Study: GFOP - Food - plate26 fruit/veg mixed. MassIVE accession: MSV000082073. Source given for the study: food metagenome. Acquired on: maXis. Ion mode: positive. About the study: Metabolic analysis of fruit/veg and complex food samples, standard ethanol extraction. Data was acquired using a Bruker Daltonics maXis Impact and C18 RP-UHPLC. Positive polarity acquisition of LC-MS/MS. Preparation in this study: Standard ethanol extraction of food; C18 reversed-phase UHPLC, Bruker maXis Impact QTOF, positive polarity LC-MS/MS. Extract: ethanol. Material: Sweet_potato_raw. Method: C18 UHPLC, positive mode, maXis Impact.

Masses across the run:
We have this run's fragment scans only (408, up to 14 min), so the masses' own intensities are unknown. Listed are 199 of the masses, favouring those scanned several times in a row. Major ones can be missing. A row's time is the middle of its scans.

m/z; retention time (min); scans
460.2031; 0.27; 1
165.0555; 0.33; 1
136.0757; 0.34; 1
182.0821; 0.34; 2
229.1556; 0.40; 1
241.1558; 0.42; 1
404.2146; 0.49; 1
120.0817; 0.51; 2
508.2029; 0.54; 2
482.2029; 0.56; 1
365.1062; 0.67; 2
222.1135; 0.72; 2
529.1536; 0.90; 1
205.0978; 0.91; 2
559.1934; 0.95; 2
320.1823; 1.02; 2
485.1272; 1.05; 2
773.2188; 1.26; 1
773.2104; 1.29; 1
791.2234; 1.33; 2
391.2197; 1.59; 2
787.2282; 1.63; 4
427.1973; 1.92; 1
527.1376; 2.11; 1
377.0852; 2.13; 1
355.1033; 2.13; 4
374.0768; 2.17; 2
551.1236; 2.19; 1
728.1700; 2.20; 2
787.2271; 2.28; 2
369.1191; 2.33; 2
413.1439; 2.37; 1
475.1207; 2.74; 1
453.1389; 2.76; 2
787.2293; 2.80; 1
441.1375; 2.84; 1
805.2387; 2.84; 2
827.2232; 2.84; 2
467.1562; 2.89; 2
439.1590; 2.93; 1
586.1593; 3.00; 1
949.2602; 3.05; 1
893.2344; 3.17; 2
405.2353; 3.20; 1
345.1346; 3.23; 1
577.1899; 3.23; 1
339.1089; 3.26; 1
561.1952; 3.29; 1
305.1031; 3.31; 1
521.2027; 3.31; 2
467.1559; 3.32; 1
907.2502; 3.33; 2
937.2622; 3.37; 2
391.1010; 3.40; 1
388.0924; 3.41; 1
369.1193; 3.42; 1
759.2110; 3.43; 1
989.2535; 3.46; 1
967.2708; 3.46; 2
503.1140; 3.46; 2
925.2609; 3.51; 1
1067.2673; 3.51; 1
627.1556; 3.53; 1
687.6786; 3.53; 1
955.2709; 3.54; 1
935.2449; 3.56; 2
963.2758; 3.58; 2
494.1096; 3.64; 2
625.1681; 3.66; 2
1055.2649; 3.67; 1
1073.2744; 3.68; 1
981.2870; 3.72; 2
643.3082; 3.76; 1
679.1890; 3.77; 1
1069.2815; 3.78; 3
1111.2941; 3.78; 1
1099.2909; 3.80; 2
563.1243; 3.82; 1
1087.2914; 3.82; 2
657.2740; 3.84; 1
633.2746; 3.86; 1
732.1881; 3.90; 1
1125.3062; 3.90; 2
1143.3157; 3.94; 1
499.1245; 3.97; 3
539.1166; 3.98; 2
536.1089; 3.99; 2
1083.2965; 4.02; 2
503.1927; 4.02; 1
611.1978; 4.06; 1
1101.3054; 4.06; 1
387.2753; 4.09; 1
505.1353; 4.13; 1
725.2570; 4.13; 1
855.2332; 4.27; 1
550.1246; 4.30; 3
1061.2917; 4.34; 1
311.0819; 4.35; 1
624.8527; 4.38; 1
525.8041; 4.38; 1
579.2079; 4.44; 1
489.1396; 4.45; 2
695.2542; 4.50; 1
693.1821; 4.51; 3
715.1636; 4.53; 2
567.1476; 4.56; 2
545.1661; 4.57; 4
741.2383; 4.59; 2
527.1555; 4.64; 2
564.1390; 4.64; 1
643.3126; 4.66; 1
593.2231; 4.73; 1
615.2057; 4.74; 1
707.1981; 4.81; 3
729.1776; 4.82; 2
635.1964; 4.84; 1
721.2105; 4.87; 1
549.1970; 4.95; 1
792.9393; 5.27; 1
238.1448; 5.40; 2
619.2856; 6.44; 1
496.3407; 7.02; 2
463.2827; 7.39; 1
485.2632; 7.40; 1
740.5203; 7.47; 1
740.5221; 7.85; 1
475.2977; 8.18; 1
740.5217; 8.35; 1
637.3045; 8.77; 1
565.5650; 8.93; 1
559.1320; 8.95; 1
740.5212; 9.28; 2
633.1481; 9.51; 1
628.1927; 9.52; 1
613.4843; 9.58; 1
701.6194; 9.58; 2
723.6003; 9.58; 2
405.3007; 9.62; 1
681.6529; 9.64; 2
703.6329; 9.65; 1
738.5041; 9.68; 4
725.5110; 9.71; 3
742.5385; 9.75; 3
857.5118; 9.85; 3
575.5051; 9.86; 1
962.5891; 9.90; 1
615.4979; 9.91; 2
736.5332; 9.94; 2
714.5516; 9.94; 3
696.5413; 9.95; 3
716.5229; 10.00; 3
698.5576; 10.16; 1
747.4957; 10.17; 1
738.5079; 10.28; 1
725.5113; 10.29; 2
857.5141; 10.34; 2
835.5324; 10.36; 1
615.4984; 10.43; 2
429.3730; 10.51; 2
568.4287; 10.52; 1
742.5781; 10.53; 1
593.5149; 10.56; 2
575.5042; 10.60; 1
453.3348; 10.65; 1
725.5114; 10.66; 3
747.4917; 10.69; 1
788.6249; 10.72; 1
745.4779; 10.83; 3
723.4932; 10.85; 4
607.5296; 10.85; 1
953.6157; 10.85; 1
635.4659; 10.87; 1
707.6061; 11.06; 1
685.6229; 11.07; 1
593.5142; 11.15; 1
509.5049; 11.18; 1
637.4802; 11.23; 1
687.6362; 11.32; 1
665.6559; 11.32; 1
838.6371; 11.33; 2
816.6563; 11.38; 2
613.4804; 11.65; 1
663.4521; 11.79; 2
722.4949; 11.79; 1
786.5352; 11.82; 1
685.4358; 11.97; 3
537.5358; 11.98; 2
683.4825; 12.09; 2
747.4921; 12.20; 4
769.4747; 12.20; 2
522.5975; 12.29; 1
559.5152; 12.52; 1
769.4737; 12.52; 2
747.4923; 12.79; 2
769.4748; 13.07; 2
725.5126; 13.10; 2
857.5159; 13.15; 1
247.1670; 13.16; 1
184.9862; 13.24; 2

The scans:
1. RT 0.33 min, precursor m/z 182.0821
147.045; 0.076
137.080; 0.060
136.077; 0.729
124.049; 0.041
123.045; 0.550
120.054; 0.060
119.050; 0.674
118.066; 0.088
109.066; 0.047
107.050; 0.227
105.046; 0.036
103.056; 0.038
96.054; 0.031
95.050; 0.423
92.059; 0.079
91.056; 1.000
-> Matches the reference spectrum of Tyrosine. Formula C9H11NO3, ion [M+H]+, structure NC(Cc1ccc(O)cc1)C(=O)O. Compound class: Organic acids and derivatives > Carboxylic acids and derivatives.
Annotated peaks:
- 91.056: C7H7+ benzyl/tropylium
- 95.050: C6H7O+ (*c1ccc(O)cc1)
- 103.056: C8H7+
- 107.050: C7H7O+ hydroxybenzyl
- 109.066: C7H9O+ (*Cc1ccc(O)cc1)
- 118.066: C8H8N+
- 119.050: C8H7O+
- 123.045: C7H7O2+
- 136.077: C8H10NO+ tyrosine immonium
- 147.045: C9H7O2+

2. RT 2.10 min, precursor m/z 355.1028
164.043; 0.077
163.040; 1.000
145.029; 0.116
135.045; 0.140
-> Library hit: Chlorogenic Acid; C16H18O9; [M+H]+; O=C(C=Cc1ccc(O)c(O)c1)OC1CC(O)(C(=O)O)CC(O)C1O. Could also be Cryptochlorogenic acid (O=C(C=Cc1ccc(O)c(O)c1)OC1C(O)CC(O)(C(=O)O)CC1O). Class: Organooxygen compounds.
Annotated peaks:
- 135.045: C8H7O2+
- 145.029: C9H5O2+
- 163.040: C9H7O3+

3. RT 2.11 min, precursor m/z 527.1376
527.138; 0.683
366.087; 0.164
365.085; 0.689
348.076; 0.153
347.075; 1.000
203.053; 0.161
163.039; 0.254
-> Tentatively O=C(C=Cc1ccc(O)c(O)c1)OC1C(OC2(CO)OC(CO)C(O)C2O)OC(CO)C(O)C1O or a related isomer (C21H28O14, [M+Na]+). (p = 0.52). Class: Cinnamic acids and derivatives.
Annotated peaks:
- 347.075: C15H16NaO8+
- 365.085: C15H18NaO9+
- 527.138: precursor
Candidates for C21H28O14 [M+Na]+, with the chance of each:
- O=C(C=Cc1ccc(O)c(O)c1)OC1C(OC2(CO)OC(CO)C(O)C2O)OC(CO)C(O)C1O 12%
- other 88%

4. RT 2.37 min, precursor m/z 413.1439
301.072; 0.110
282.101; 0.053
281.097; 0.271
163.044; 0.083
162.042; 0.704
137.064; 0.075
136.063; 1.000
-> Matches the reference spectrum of N6-Threonylcarbamoyladenosine. Formula C15H20N6O8, ion [M+H]+, structure n1cnc(NC(=O)NC(C(=O)O)C(C)O)c2ncn(C3OC(CO)C(O)C3O)c12. Stereochemistry is not determined. Belongs to Nucleosides, nucleotides, and analogues > Purine nucleosides.
Annotated peaks:
- 281.097: C9H17N2O8+

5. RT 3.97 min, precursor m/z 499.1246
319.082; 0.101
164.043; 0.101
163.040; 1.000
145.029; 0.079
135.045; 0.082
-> Putatively Isochlorogenic acid A (C25H24O12, [M+H-H2O]+): O=C(C=Cc1ccc(O)c(O)c1)OC1CC(O)(C(=O)O)CC(OC(=O)C=Cc2ccc(O)c(O)c2)C1O The spectrum does not separate it from Cynarin (O=C(C=Cc1ccc(O)c(O)c1)OC1CC(OC(=O)C=Cc2ccc(O)c(O)c2)(C(=O)O)CC(O)C1O). Compound class: Organic oxygen compounds > Organooxygen compounds.
Annotated peaks:
- 135.045: C8H7O2+
- 145.029: C9H5O2+
- 163.040: C9H7O3+
- 319.082: C16H15O7+

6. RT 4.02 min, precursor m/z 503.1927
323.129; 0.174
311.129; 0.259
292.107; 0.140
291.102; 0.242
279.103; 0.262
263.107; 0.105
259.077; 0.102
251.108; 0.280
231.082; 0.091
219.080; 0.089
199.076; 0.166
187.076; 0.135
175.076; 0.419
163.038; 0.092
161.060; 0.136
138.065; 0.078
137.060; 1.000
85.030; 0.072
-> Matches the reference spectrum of Dehydrodiconiferyl alcohol 4-O-beta-D-glucopyranoside. Formula C26H32O11, ion [M+H-H2O]+, structure c12c(OC)cc(C=CCO)cc1C(CO)C(c1ccc(OC3OC(CO)C(O)C(O)C3O)c(OC)c1)O2. Stereochemistry is not determined. (Phenylpropanoids and polyketides / 2-arylbenzofuran flavonoids).
Annotated peaks:
- 85.030: C4H5O2+
- 137.060: C8H9O2+
- 161.060: C10H9O2+
- 175.076: C11H11O2+
- 187.076: C12H11O2+
- 199.076: C13H11O2+
- 219.080: C16H11O+
- 231.082: C17H11O+
- 251.108: C17H15O2+
- 259.077: C18H11O2+
- 263.107: C18H15O2+
- 279.103: C18H15O3+
- 291.102: C19H15O3+
- 311.129: C19H19O4+
- 323.129: C20H19O4+

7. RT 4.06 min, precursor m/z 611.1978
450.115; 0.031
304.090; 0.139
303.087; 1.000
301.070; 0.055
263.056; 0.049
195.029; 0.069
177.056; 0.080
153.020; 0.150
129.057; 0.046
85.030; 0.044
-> Tentatively Hesperidin, COc1ccc(C2CC(=O)c3c(O)cc(OC4OC(COC5OC(C)C(O)C(O)C5O)C(O)C(O)C4O)cc3O2)cc1O or a related isomer (C28H34O15, [M+H]+). (p = 0.52). Class: Flavonoids.
Annotated peaks:
- 85.030: C4H5O2+
- 153.020: C7H5O4+
- 177.056: C10H9O3+
- 195.029: C9H7O5+
- 263.056: C13H11O6+
- 303.087: C16H15O6+

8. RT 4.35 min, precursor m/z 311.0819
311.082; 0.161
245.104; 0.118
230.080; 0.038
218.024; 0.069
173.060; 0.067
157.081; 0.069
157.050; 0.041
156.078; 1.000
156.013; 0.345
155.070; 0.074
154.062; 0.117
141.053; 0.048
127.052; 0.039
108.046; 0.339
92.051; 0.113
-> [M+H]+ of C12H14N4O4S, probably Sulfadimethoxine, COc1cc(NS(=O)(=O)c2ccc(N)cc2)nc(OC)n1. (p = 0.79). Class: Benzene and substituted derivatives.
Annotated peaks:
- 92.051: C6H6N+ (*c1ccc(N)cc1)
- 108.046: C6H6NO+
- 154.062: C6H8N3O2+ (*Nc1cc(OC)nc(OC)n1)
- 155.070: C8H11O3+
- 156.013: C6H6NO2S+ (*S(=O)(=O)c1ccc(N)cc1)
- 156.078: C6H10N3O2+ (*Nc1cc(OC)nc(OC)n1)
- 157.050: C7H9O4+
- 218.024: C6H8N3O4S+ (*S(=O)(=O)Nc1cc(OC)nc(OC)n1)
- 245.104: C12H13N4O2+
- 311.082: precursor
Candidates for C12H14N4O4S [M+H]+, with the chance of each:
- Sulfadimethoxine, COc1cc(NS(=O)(=O)c2ccc(N)cc2)nc(OC)n1 79%
- sulphamoprine, COc1cc(OC)nc(NS(=O)(=O)c2ccc(N)cc2)n1 9%
- Sulfadoxine, COc1ncnc(NS(=O)(=O)c2ccc(N)cc2)c1OC 5%
- other 7%

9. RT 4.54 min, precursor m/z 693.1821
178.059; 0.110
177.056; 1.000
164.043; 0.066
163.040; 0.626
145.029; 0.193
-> Tentatively COc1cc(C=CC(=O)OC2C(OC(=O)C=Cc3ccc(O)c(O)c3)CC(O)(C(=O)O)CC2OC(=O)C=Cc2ccc(O)c(O)c2)ccc1O or a related isomer (C35H32O15, [M+H]+). (p = 0.53). Class: Organooxygen compounds.
Annotated peaks:
- 145.029: C9H5O2+
- 163.040: C9H7O3+
- 177.056: C10H9O3+
Candidates for C35H32O15 [M+H]+, with the chance of each:
- COc1cc(C=CC(=O)OC2C(OC(=O)C=Cc3ccc(O)c(O)c3)CC(O)(C(=O)O)CC2OC(=O)C=Cc2ccc(O)c(O)c2)ccc1O 36%
- COc1cc(C=CC(=O)OC2CC(O)(C(=O)O)CC(OC(=O)C=Cc3ccc(O)c(O)c3)C2OC(=O)C=Cc2ccc(O)c(O)c2)ccc1O (in silico) 9%
- other 55%

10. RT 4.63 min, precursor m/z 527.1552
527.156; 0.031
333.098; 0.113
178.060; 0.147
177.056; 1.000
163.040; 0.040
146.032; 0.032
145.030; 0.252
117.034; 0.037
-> Tentatively COc1ccc(C=CC(=O)OC2CC(O)(C(=O)O)CC(O)C2OC(=O)C=Cc2ccc(O)c(OC)c2)cc1O or a related isomer (C27H28O12, [M+H-H2O]+). (p = 0.51).
Annotated peaks:
- 145.030: C9H5O2+
- 177.056: C10H9O3+
- 333.098: C17H17O7+
- 527.156: precursor
Candidates for C27H28O12 [M+H-H2O]+, with the chance of each:
- COc1ccc(C=CC(=O)OC2CC(O)(C(=O)O)CC(O)C2OC(=O)C=Cc2ccc(O)c(OC)c2)cc1O 13%
- 4,5-Diferuloylquinic acid, COc1cc(C=CC(=O)OC2CC(O)(C(=O)O)CC(O)C2OC(=O)C=Cc2ccc(O)c(OC)c2)ccc1O 8%
- other 79%

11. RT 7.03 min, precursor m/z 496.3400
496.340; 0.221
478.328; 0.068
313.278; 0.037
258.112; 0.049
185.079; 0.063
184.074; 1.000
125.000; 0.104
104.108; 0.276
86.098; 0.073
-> Lipid: LPC 16:0 (C24H50NO7P, [M+H]+).
Annotated peaks:
- 86.098: C5H12N+
- 104.108: C5H14NO+
- 125.000: C2H6O4P+
- 184.074: C5H15NO4P+
- 478.328: C24H49NO6P+
- 496.340: precursor

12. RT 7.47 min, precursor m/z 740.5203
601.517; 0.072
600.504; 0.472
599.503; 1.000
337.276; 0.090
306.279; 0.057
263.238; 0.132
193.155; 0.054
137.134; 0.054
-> phosphatidylethanolamine; PE 36:4; C41H74NO8P; [M+H]+. Only the total of carbons and double bonds is known.
Annotated peaks:
- 137.134: C10H17+
- 263.238: C18H31O+
- 306.279: C20H36NO+
- 337.276: C21H37O3+
- 599.503: C39H67O4+

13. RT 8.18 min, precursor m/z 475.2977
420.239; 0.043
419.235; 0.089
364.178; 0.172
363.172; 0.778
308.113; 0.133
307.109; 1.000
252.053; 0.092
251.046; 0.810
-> Tentatively bis(2,4-ditert-butylphenyl) hydrogen phosphate, CC(C)(C)c1ccc(OP(=O)(O)Oc2ccc(C(C)(C)C)cc2C(C)(C)C)c(C(C)(C)C)c1 (C28H43O4P, [M+H]+). (p = 0.58). Class: Organic phosphoric acids and derivatives.
Annotated peaks:
- 251.046: C12H12O4P+
- 307.109: C16H20O4P+
- 363.172: C20H28O4P+
- 419.235: C24H36O4P+
Candidates for C28H43O4P [M+H]+, with the chance of each:
- bis(2,4-ditert-butylphenyl) hydrogen phosphate, CC(C)(C)c1ccc(OP(=O)(O)Oc2ccc(C(C)(C)C)cc2C(C)(C)C)c(C(C)(C)C)c1 58%
- other 42%

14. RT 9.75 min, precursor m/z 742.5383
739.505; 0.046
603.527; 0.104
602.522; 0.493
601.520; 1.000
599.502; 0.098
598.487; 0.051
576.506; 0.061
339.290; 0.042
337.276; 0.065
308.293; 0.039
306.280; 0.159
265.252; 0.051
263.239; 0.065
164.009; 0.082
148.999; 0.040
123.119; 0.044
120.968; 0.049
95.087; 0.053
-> Lipid: PE 36:3 (C41H76NO8P, [M+H]+). Sum composition; the individual chains are not resolved.
Annotated peaks:
- 95.087: C7H11+
- 120.968: C2H2O4P+
- 123.119: C9H15+
- 148.999: C4H6O4P+
- 263.239: C18H31O+
- 265.252: C18H33O+
- 306.280: C20H36NO+
- 337.276: C21H37O3+
- 339.290: C21H39O3+
- 576.506: C36H66NO4+
- 601.520: C39H69O4+

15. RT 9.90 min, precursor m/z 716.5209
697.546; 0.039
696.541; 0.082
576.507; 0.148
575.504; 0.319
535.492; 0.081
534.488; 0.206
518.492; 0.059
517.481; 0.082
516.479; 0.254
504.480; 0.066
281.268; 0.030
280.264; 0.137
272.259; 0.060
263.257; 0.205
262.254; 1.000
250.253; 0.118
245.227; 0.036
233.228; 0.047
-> phosphatidylethanolamine; PE 34:2; C39H74NO8P; [M+H]+.
Annotated peaks:
- 233.228: C17H29+
- 250.253: C17H32N+
- 262.254: C18H32N+
- 272.259: C16H34NO2+
- 280.264: C18H34NO+
- 504.480: C33H62NO2+
- 575.504: C37H67O4+

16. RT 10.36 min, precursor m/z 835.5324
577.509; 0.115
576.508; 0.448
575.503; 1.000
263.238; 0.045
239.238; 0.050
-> Tentatively the lipid PI 34:2 (C43H79O13P, [M+H]+). (p = 0.64).
Annotated peaks:
- 239.238: C16H31O+
- 263.238: C18H31O+

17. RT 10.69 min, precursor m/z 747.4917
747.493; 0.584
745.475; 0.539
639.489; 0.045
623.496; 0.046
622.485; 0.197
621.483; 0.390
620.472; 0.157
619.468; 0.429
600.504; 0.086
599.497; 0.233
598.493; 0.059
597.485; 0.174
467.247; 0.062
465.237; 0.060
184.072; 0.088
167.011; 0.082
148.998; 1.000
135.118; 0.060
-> [M+Na]+ of C41H73O8P: CCCCCC=CCC=CCCCCCCCC(=O)OCC(COP(=O)(O)OCC)OC(=O)CCCCCCCC=CCC=CCCCCC, or an isomer much like it. (p = 0.96). Class: Glycerophospholipids.
Annotated peaks:
- 135.118: C10H15+
- 148.998: C2H7NaO4P+
- 465.237: C23H39NaO6P+
- 747.493: precursor
Candidates for C41H73O8P [M+Na]+, with the chance of each:
- CCCCCC=CCC=CCCCCCCCC(=O)OCC(COP(=O)(O)OCC)OC(=O)CCCCCCCC=CCC=CCCCCC 21%
- CCCCCC=CCC=CCC=CCC=CCCCC(=O)OC(COC(=O)CCCCCCCCCCCCCCC)COP(=O)(O)OCC 9%
- CCCCC=CCC=CCCCCCCCC(=O)OCC(COP(=O)(O)OCC)OC(=O)CCCCCCCC=CCC=CCCCCCC 3%
- other 67%

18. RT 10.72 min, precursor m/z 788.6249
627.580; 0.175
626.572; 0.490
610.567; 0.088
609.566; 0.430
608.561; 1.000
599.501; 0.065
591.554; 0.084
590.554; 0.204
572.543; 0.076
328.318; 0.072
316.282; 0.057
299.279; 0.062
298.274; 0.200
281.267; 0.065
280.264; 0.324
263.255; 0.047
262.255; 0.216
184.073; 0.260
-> Tentatively the lipid HexCer 38:1;O4 (C44H85NO10, [M+H]+). (p = 0.63).
Annotated peaks:
- 262.255: C18H32N+
- 280.264: C18H34NO+
- 298.274: C18H36NO2+
- 590.554: C38H72NO3+
- 591.554: C42H71O+
- 608.561: C38H74NO4+
- 626.572: C38H76NO5+
- 627.580: C42H75O3+

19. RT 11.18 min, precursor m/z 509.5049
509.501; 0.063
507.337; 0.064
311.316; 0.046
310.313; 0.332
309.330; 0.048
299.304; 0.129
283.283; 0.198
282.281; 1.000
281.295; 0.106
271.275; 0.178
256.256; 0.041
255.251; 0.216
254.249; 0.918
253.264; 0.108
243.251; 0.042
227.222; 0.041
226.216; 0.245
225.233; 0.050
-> Tentatively N-[2-(tetradecanoylamino)ethyl]hexadecanamide, CCCCCCCCCCCCCCCC(=O)NCCNC(=O)CCCCCCCCCCCCC or a related isomer (C32H64N2O2, [M+H]+). (p = 0.50). Class: Fatty Acyls.
Annotated peaks:
- 225.233: C14H29N2+
- 226.216: C14H28NO+
- 253.264: C16H33N2+
- 254.249: C16H32NO+
- 271.275: C16H35N2O+
- 281.295: C18H37N2+
- 282.281: C18H36NO+
- 299.304: C18H39N2O+
- 309.330: C20H41N2+
- 310.313: C20H40NO+

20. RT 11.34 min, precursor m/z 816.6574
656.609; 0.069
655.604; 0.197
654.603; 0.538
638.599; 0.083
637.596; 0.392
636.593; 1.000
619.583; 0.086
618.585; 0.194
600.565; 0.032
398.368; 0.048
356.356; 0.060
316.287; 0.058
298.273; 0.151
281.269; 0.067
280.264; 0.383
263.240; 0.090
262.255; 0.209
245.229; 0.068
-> Tentatively the lipid HexCer 40:1;O4 (C46H89NO10, [M+H]+). (p = 0.67).
Annotated peaks:
- 245.229: C18H29+
- 262.255: C18H32N+
- 263.240: C18H31O+
- 280.264: C18H34NO+
- 298.273: C18H36NO2+
- 316.287: C18H38NO3+
- 356.356: C22H46NO2+
- 398.368: C24H48NO3+
- 618.585: C40H76NO3+
- 619.583: C44H75O+
- 636.593: C40H78NO4+
- 654.603: C40H80NO5+

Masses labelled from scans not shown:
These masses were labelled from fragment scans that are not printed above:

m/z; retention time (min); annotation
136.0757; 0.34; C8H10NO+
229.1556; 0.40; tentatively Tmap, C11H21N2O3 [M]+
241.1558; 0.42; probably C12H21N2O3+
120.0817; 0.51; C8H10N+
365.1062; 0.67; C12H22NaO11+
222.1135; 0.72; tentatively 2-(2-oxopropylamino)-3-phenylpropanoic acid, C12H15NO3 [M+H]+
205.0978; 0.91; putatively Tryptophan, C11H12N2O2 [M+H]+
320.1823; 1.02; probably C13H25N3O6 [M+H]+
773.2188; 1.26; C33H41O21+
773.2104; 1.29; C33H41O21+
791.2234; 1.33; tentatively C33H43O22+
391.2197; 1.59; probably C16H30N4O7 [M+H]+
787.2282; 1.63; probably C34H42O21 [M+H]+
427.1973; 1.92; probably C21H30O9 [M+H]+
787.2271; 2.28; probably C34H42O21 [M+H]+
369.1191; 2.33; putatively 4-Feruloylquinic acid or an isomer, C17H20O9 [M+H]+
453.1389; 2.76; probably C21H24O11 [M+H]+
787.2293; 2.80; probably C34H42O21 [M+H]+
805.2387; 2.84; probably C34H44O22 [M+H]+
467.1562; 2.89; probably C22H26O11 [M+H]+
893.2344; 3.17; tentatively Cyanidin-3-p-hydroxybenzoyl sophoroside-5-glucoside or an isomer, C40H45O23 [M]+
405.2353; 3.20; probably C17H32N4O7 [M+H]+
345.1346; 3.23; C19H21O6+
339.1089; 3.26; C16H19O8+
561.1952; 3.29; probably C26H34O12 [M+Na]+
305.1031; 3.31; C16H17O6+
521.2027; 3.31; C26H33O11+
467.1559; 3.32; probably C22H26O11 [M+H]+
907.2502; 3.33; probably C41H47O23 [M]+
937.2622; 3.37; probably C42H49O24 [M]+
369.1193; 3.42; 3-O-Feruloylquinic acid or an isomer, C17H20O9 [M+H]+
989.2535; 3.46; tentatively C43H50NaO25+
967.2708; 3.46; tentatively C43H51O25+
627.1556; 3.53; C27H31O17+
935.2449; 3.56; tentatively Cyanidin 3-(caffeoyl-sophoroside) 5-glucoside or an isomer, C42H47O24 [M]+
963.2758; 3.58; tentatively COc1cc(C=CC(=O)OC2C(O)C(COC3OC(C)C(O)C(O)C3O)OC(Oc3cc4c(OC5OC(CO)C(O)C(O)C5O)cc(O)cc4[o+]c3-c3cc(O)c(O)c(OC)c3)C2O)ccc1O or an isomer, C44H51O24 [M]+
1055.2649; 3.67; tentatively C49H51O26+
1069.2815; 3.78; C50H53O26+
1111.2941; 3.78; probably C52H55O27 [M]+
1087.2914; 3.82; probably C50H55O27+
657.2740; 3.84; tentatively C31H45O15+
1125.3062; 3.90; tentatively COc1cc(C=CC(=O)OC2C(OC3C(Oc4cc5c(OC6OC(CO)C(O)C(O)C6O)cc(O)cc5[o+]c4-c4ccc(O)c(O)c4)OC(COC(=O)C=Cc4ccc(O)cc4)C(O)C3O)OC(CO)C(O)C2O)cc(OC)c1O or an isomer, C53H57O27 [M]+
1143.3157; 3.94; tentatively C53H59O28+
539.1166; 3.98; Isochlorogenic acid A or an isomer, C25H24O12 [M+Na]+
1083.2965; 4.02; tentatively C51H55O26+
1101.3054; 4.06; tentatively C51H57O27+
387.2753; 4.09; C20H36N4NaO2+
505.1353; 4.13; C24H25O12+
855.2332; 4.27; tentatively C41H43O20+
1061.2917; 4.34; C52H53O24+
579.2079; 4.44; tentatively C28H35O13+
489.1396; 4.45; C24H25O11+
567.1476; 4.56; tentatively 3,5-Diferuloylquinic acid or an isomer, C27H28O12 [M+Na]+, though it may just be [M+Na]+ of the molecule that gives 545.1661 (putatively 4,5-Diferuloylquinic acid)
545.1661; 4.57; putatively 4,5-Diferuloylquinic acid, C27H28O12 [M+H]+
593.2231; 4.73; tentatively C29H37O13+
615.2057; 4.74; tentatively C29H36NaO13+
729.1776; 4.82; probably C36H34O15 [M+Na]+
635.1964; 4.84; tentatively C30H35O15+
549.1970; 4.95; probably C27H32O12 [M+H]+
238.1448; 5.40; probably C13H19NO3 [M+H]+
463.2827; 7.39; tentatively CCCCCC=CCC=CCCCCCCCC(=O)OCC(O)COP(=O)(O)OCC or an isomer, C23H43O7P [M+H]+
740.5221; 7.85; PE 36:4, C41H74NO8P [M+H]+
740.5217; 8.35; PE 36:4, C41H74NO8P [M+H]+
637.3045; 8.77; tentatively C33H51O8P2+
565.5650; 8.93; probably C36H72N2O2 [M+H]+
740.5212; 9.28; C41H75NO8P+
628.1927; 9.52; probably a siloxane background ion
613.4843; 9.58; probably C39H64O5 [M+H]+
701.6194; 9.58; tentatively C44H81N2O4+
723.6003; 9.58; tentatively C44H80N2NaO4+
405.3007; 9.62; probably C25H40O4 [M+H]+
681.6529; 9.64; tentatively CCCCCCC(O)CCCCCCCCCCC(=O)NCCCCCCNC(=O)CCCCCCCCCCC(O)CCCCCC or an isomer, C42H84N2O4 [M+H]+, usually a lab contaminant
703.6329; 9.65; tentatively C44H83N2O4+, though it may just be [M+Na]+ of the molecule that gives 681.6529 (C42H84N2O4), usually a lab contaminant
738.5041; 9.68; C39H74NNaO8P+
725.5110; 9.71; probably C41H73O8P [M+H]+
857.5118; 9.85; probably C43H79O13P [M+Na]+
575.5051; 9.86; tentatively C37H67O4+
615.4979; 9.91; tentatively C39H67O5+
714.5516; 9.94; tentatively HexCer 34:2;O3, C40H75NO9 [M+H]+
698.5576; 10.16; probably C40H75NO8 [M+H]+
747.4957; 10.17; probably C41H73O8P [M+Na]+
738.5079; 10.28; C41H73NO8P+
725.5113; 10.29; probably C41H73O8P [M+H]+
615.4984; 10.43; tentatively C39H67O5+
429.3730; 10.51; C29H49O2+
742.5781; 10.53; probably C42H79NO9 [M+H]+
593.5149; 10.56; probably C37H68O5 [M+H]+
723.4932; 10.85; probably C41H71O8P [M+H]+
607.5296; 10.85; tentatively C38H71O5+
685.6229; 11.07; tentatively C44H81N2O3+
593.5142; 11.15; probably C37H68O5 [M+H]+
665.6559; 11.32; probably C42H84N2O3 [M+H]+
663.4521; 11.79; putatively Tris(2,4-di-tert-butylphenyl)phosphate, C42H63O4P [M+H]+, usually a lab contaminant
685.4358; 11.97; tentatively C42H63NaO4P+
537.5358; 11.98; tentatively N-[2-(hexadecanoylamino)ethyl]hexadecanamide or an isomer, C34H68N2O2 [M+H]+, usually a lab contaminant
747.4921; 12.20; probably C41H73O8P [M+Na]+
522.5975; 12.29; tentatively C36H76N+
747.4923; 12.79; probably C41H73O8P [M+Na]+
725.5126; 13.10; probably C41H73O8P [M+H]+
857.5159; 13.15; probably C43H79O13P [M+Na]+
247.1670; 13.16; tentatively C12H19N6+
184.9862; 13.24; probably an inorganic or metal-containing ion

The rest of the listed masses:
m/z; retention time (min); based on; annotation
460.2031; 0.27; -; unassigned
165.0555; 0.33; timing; probably [M+H-NH3]+ of the molecule that gives 182.0821 (putatively Tyrosine)
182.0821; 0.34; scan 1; putatively Tyrosine, C9H11NO3 [M+H]+
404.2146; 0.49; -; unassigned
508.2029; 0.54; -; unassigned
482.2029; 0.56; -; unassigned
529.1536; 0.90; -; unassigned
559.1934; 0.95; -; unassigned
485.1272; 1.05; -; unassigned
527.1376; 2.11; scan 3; tentatively O=C(C=Cc1ccc(O)c(O)c1)OC1C(OC2(CO)OC(CO)C(O)C2O)OC(CO)C(O)C1O or an isomer, C21H28O14 [M+Na]+
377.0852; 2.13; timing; probably [M+Na]+ of the molecule that gives 355.1033 (putatively Chlorogenic Acid or an isomer)
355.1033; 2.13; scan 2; putatively Chlorogenic Acid or an isomer, C16H18O9 [M+H]+
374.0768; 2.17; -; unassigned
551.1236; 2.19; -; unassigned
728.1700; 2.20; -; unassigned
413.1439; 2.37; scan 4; putatively N6-Threonylcarbamoyladenosine, C15H20N6O8 [M+H]+
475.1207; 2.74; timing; probably [M+Na]+ of the molecule that gives 453.1389 (C21H24O11)
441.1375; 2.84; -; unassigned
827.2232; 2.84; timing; probably [M+Na]+ of the molecule that gives 805.2387 (C34H44O22)
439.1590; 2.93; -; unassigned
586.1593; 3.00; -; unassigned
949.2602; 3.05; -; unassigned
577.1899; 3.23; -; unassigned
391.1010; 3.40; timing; probably [M+Na]+ of the molecule that gives 369.1193 (3-O-Feruloylquinic acid or an isomer)
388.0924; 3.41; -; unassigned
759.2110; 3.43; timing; probably [2M+Na]+ of the molecule that gives 369.1193 (3-O-Feruloylquinic acid or an isomer)
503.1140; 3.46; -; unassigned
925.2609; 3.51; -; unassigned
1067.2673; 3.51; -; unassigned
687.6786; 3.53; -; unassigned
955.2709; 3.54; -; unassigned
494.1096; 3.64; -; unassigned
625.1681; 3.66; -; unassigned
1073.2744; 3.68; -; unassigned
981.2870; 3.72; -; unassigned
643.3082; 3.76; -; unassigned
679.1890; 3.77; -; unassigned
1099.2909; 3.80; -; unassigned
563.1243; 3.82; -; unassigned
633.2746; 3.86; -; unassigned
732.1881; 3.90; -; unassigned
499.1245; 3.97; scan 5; putatively Isochlorogenic acid A or an isomer, C25H24O12 [M+H-H2O]+
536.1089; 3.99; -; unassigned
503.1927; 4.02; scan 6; putatively Dehydrodiconiferyl alcohol 4-O-beta-D-glucopyranoside or an isomer, C26H32O11 [M+H-H2O]+
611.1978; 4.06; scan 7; tentatively Hesperidin or an isomer, C28H34O15 [M+H]+
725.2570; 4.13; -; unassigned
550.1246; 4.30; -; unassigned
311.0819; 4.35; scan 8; likely Sulfadimethoxine, C12H14N4O4S [M+H]+, often an added standard
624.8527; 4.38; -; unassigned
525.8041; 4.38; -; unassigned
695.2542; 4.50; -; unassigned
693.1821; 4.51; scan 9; tentatively COc1cc(C=CC(=O)OC2C(OC(=O)C=Cc3ccc(O)c(O)c3)CC(O)(C(=O)O)CC2OC(=O)C=Cc2ccc(O)c(O)c2)ccc1O or an isomer, C35H32O15 [M+H]+
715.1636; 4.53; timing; probably [M+Na]+ of the molecule that gives 693.1821 (C35H32O15)
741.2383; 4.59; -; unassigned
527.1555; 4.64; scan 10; tentatively COc1ccc(C=CC(=O)OC2CC(O)(C(=O)O)CC(O)C2OC(=O)C=Cc2ccc(O)c(OC)c2)cc1O or an isomer, C27H28O12 [M+H-H2O]+
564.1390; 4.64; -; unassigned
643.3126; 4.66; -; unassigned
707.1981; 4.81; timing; probably [M+H]+ of the molecule that gives 729.1776 (C36H34O15)
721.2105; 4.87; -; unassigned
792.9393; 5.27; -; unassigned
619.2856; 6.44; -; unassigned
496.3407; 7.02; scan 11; LPC 16:0, C24H50NO7P [M+H]+
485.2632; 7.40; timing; probably [M+Na]+ of the molecule that gives 463.2827 (tentatively CCCCCC=CCC=CCCCCCCCC(=O)OCC(O)COP(=O)(O)OCC or an isomer)
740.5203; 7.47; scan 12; PE 36:4, C41H74NO8P [M+H]+
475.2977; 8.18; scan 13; tentatively bis(2,4-ditert-butylphenyl) hydrogen phosphate, C28H43O4P [M+H]+, usually a lab contaminant
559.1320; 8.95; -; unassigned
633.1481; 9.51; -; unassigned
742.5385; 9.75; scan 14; PE 36:3, C41H76NO8P [M+H]+
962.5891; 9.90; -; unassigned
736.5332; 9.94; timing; probably [M+Na]+ of the molecule that gives 714.5516 (tentatively HexCer 34:2;O3)
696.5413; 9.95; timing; probably [M+H-H2O]+ of the molecule that gives 714.5516 (tentatively HexCer 34:2;O3)
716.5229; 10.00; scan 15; PE 34:2, C39H74NO8P [M+H]+
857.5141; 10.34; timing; probably [M+Na]+ of the molecule that gives 835.5324 (tentatively PI 34:2)
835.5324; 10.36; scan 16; tentatively PI 34:2, C43H79O13P [M+H]+
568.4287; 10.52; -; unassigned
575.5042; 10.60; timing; probably [M+H-H2O]+ of the molecule that gives 593.5149 (C37H68O5)
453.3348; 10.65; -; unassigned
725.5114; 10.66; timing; probably [M+H]+ of the molecule that gives 747.4917 (C41H73O8P)
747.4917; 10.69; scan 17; CCCCCC=CCC=CCCCCCCCC(=O)OCC(COP(=O)(O)OCC)OC(=O)CCCCCCCC=CCC=CCCCCC or an isomer, C41H73O8P [M+Na]+
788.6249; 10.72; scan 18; tentatively HexCer 38:1;O4, C44H85NO10 [M+H]+
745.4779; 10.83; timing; probably [M+Na]+ of the molecule that gives 723.4932 (C41H71O8P)
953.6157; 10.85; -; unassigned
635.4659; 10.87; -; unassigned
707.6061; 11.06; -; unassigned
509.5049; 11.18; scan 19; tentatively N-[2-(tetradecanoylamino)ethyl]hexadecanamide or an isomer, C32H64N2O2 [M+H]+, usually a lab contaminant
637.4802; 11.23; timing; probably [M+2Na-H]+ of the molecule that gives 593.5142 (C37H68O5)
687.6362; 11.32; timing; probably [M+Na]+ of the molecule that gives 665.6559 (C42H84N2O3)
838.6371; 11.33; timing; probably [M+Na]+ of the molecule that gives 816.6563 (tentatively HexCer 40:1;O4)
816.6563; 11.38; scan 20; tentatively HexCer 40:1;O4, C46H89NO10 [M+H]+
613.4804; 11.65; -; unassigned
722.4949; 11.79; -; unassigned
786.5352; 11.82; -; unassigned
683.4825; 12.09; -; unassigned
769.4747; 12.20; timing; probably [M+2Na-H]+ of the molecule that gives 747.4921 (C41H73O8P)
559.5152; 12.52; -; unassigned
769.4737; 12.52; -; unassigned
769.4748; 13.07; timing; probably [M+2Na-H]+ of the molecule that gives 725.5126 (C41H73O8P)

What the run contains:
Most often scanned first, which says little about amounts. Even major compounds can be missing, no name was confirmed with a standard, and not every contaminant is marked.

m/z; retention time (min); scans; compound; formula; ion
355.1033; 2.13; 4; putatively Chlorogenic Acid or an isomer; C16H18O9; [M+H]+
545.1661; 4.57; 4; putatively 4,5-Diferuloylquinic acid; C27H28O12; [M+H]+
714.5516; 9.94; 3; tentatively HexCer 34:2;O3; C40H75NO9; [M+H]+
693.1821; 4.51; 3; tentatively COc1cc(C=CC(=O)OC2C(OC(=O)C=Cc3ccc(O)c(O)c3)CC(O)(C(=O)O)CC2OC(=O)C=Cc2ccc(O)c(O)c2)ccc1O or an isomer; C35H32O15; [M+H]+
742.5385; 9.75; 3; PE 36:3; C41H76NO8P; [M+H]+
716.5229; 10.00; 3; PE 34:2; C39H74NO8P; [M+H]+
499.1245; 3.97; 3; putatively Isochlorogenic acid A or an isomer; C25H24O12; [M+H-H2O]+
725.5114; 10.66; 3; CCCCCC=CCC=CCCCCCCCC(=O)OCC(COP(=O)(O)OCC)OC(=O)CCCCCCCC=CCC=CCCCCC or an isomer; C41H73O8P; probably [M+H]+
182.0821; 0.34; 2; putatively Tyrosine; C9H11NO3; [M+H]+
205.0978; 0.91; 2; putatively Tryptophan; C11H12N2O2; [M+H]+
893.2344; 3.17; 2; tentatively Cyanidin-3-p-hydroxybenzoyl sophoroside-5-glucoside or an isomer; C40H45O23; [M]+
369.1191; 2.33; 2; putatively 4-Feruloylquinic acid or an isomer; C17H20O9; [M+H]+
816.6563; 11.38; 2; tentatively HexCer 40:1;O4; C46H89NO10; [M+H]+
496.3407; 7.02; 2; LPC 16:0; C24H50NO7P; [M+H]+
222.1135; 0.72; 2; tentatively 2-(2-oxopropylamino)-3-phenylpropanoic acid; C12H15NO3; [M+H]+
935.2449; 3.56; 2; tentatively Cyanidin 3-(caffeoyl-sophoroside) 5-glucoside or an isomer; C42H47O24; [M]+
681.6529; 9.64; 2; tentatively CCCCCCC(O)CCCCCCCCCCC(=O)NCCCCCCNC(=O)CCCCCCCCCCC(O)CCCCCC or an isomer, usually a lab contaminant; C42H84N2O4; [M+H]+
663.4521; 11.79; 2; putatively Tris(2,4-di-tert-butylphenyl)phosphate, usually a lab contaminant; C42H63O4P; [M+H]+
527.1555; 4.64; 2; tentatively COc1ccc(C=CC(=O)OC2CC(O)(C(=O)O)CC(O)C2OC(=O)C=Cc2ccc(O)c(OC)c2)cc1O or an isomer; C27H28O12; [M+H-H2O]+
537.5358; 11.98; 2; tentatively N-[2-(hexadecanoylamino)ethyl]hexadecanamide or an isomer, usually a lab contaminant; C34H68N2O2; [M+H]+
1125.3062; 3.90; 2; tentatively COc1cc(C=CC(=O)OC2C(OC3C(Oc4cc5c(OC6OC(CO)C(O)C(O)C6O)cc(O)cc5[o+]c4-c4ccc(O)c(O)c4)OC(COC(=O)C=Cc4ccc(O)cc4)C(O)C3O)OC(CO)C(O)C2O)cc(OC)c1O or an isomer; C53H57O27; [M]+
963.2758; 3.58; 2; tentatively COc1cc(C=CC(=O)OC2C(O)C(COC3OC(C)C(O)C(O)C3O)OC(Oc3cc4c(OC5OC(CO)C(O)C(O)C5O)cc(O)cc4[o+]c3-c3cc(O)c(O)c(OC)c3)C2O)ccc1O or an isomer; C44H51O24; [M]+
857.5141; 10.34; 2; tentatively PI 34:2; C43H79O13P; probably [M+Na]+
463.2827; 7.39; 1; tentatively CCCCCC=CCC=CCCCCCCCC(=O)OCC(O)COP(=O)(O)OCC or an isomer; C23H43O7P; [M+H]+
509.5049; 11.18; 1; tentatively N-[2-(tetradecanoylamino)ethyl]hexadecanamide or an isomer, usually a lab contaminant; C32H64N2O2; [M+H]+
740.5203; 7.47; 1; PE 36:4; C41H74NO8P; [M+H]+
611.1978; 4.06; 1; tentatively Hesperidin or an isomer; C28H34O15; [M+H]+
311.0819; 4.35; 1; likely Sulfadimethoxine, often an added standard; C12H14N4O4S; [M+H]+
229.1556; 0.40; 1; tentatively Tmap; C11H21N2O3; [M]+
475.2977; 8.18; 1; tentatively bis(2,4-ditert-butylphenyl) hydrogen phosphate, usually a lab contaminant; C28H43O4P; [M+H]+
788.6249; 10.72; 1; tentatively HexCer 38:1;O4; C44H85NO10; [M+H]+
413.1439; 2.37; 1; putatively N6-Threonylcarbamoyladenosine; C15H20N6O8; [M+H]+
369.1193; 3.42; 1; 3-O-Feruloylquinic acid or an isomer; C17H20O9; [M+H]+
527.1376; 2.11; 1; tentatively O=C(C=Cc1ccc(O)c(O)c1)OC1C(OC2(CO)OC(CO)C(O)C2O)OC(CO)C(O)C1O or an isomer; C21H28O14; [M+Na]+
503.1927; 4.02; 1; putatively Dehydrodiconiferyl alcohol 4-O-beta-D-glucopyranoside or an isomer; C26H32O11; [M+H-H2O]+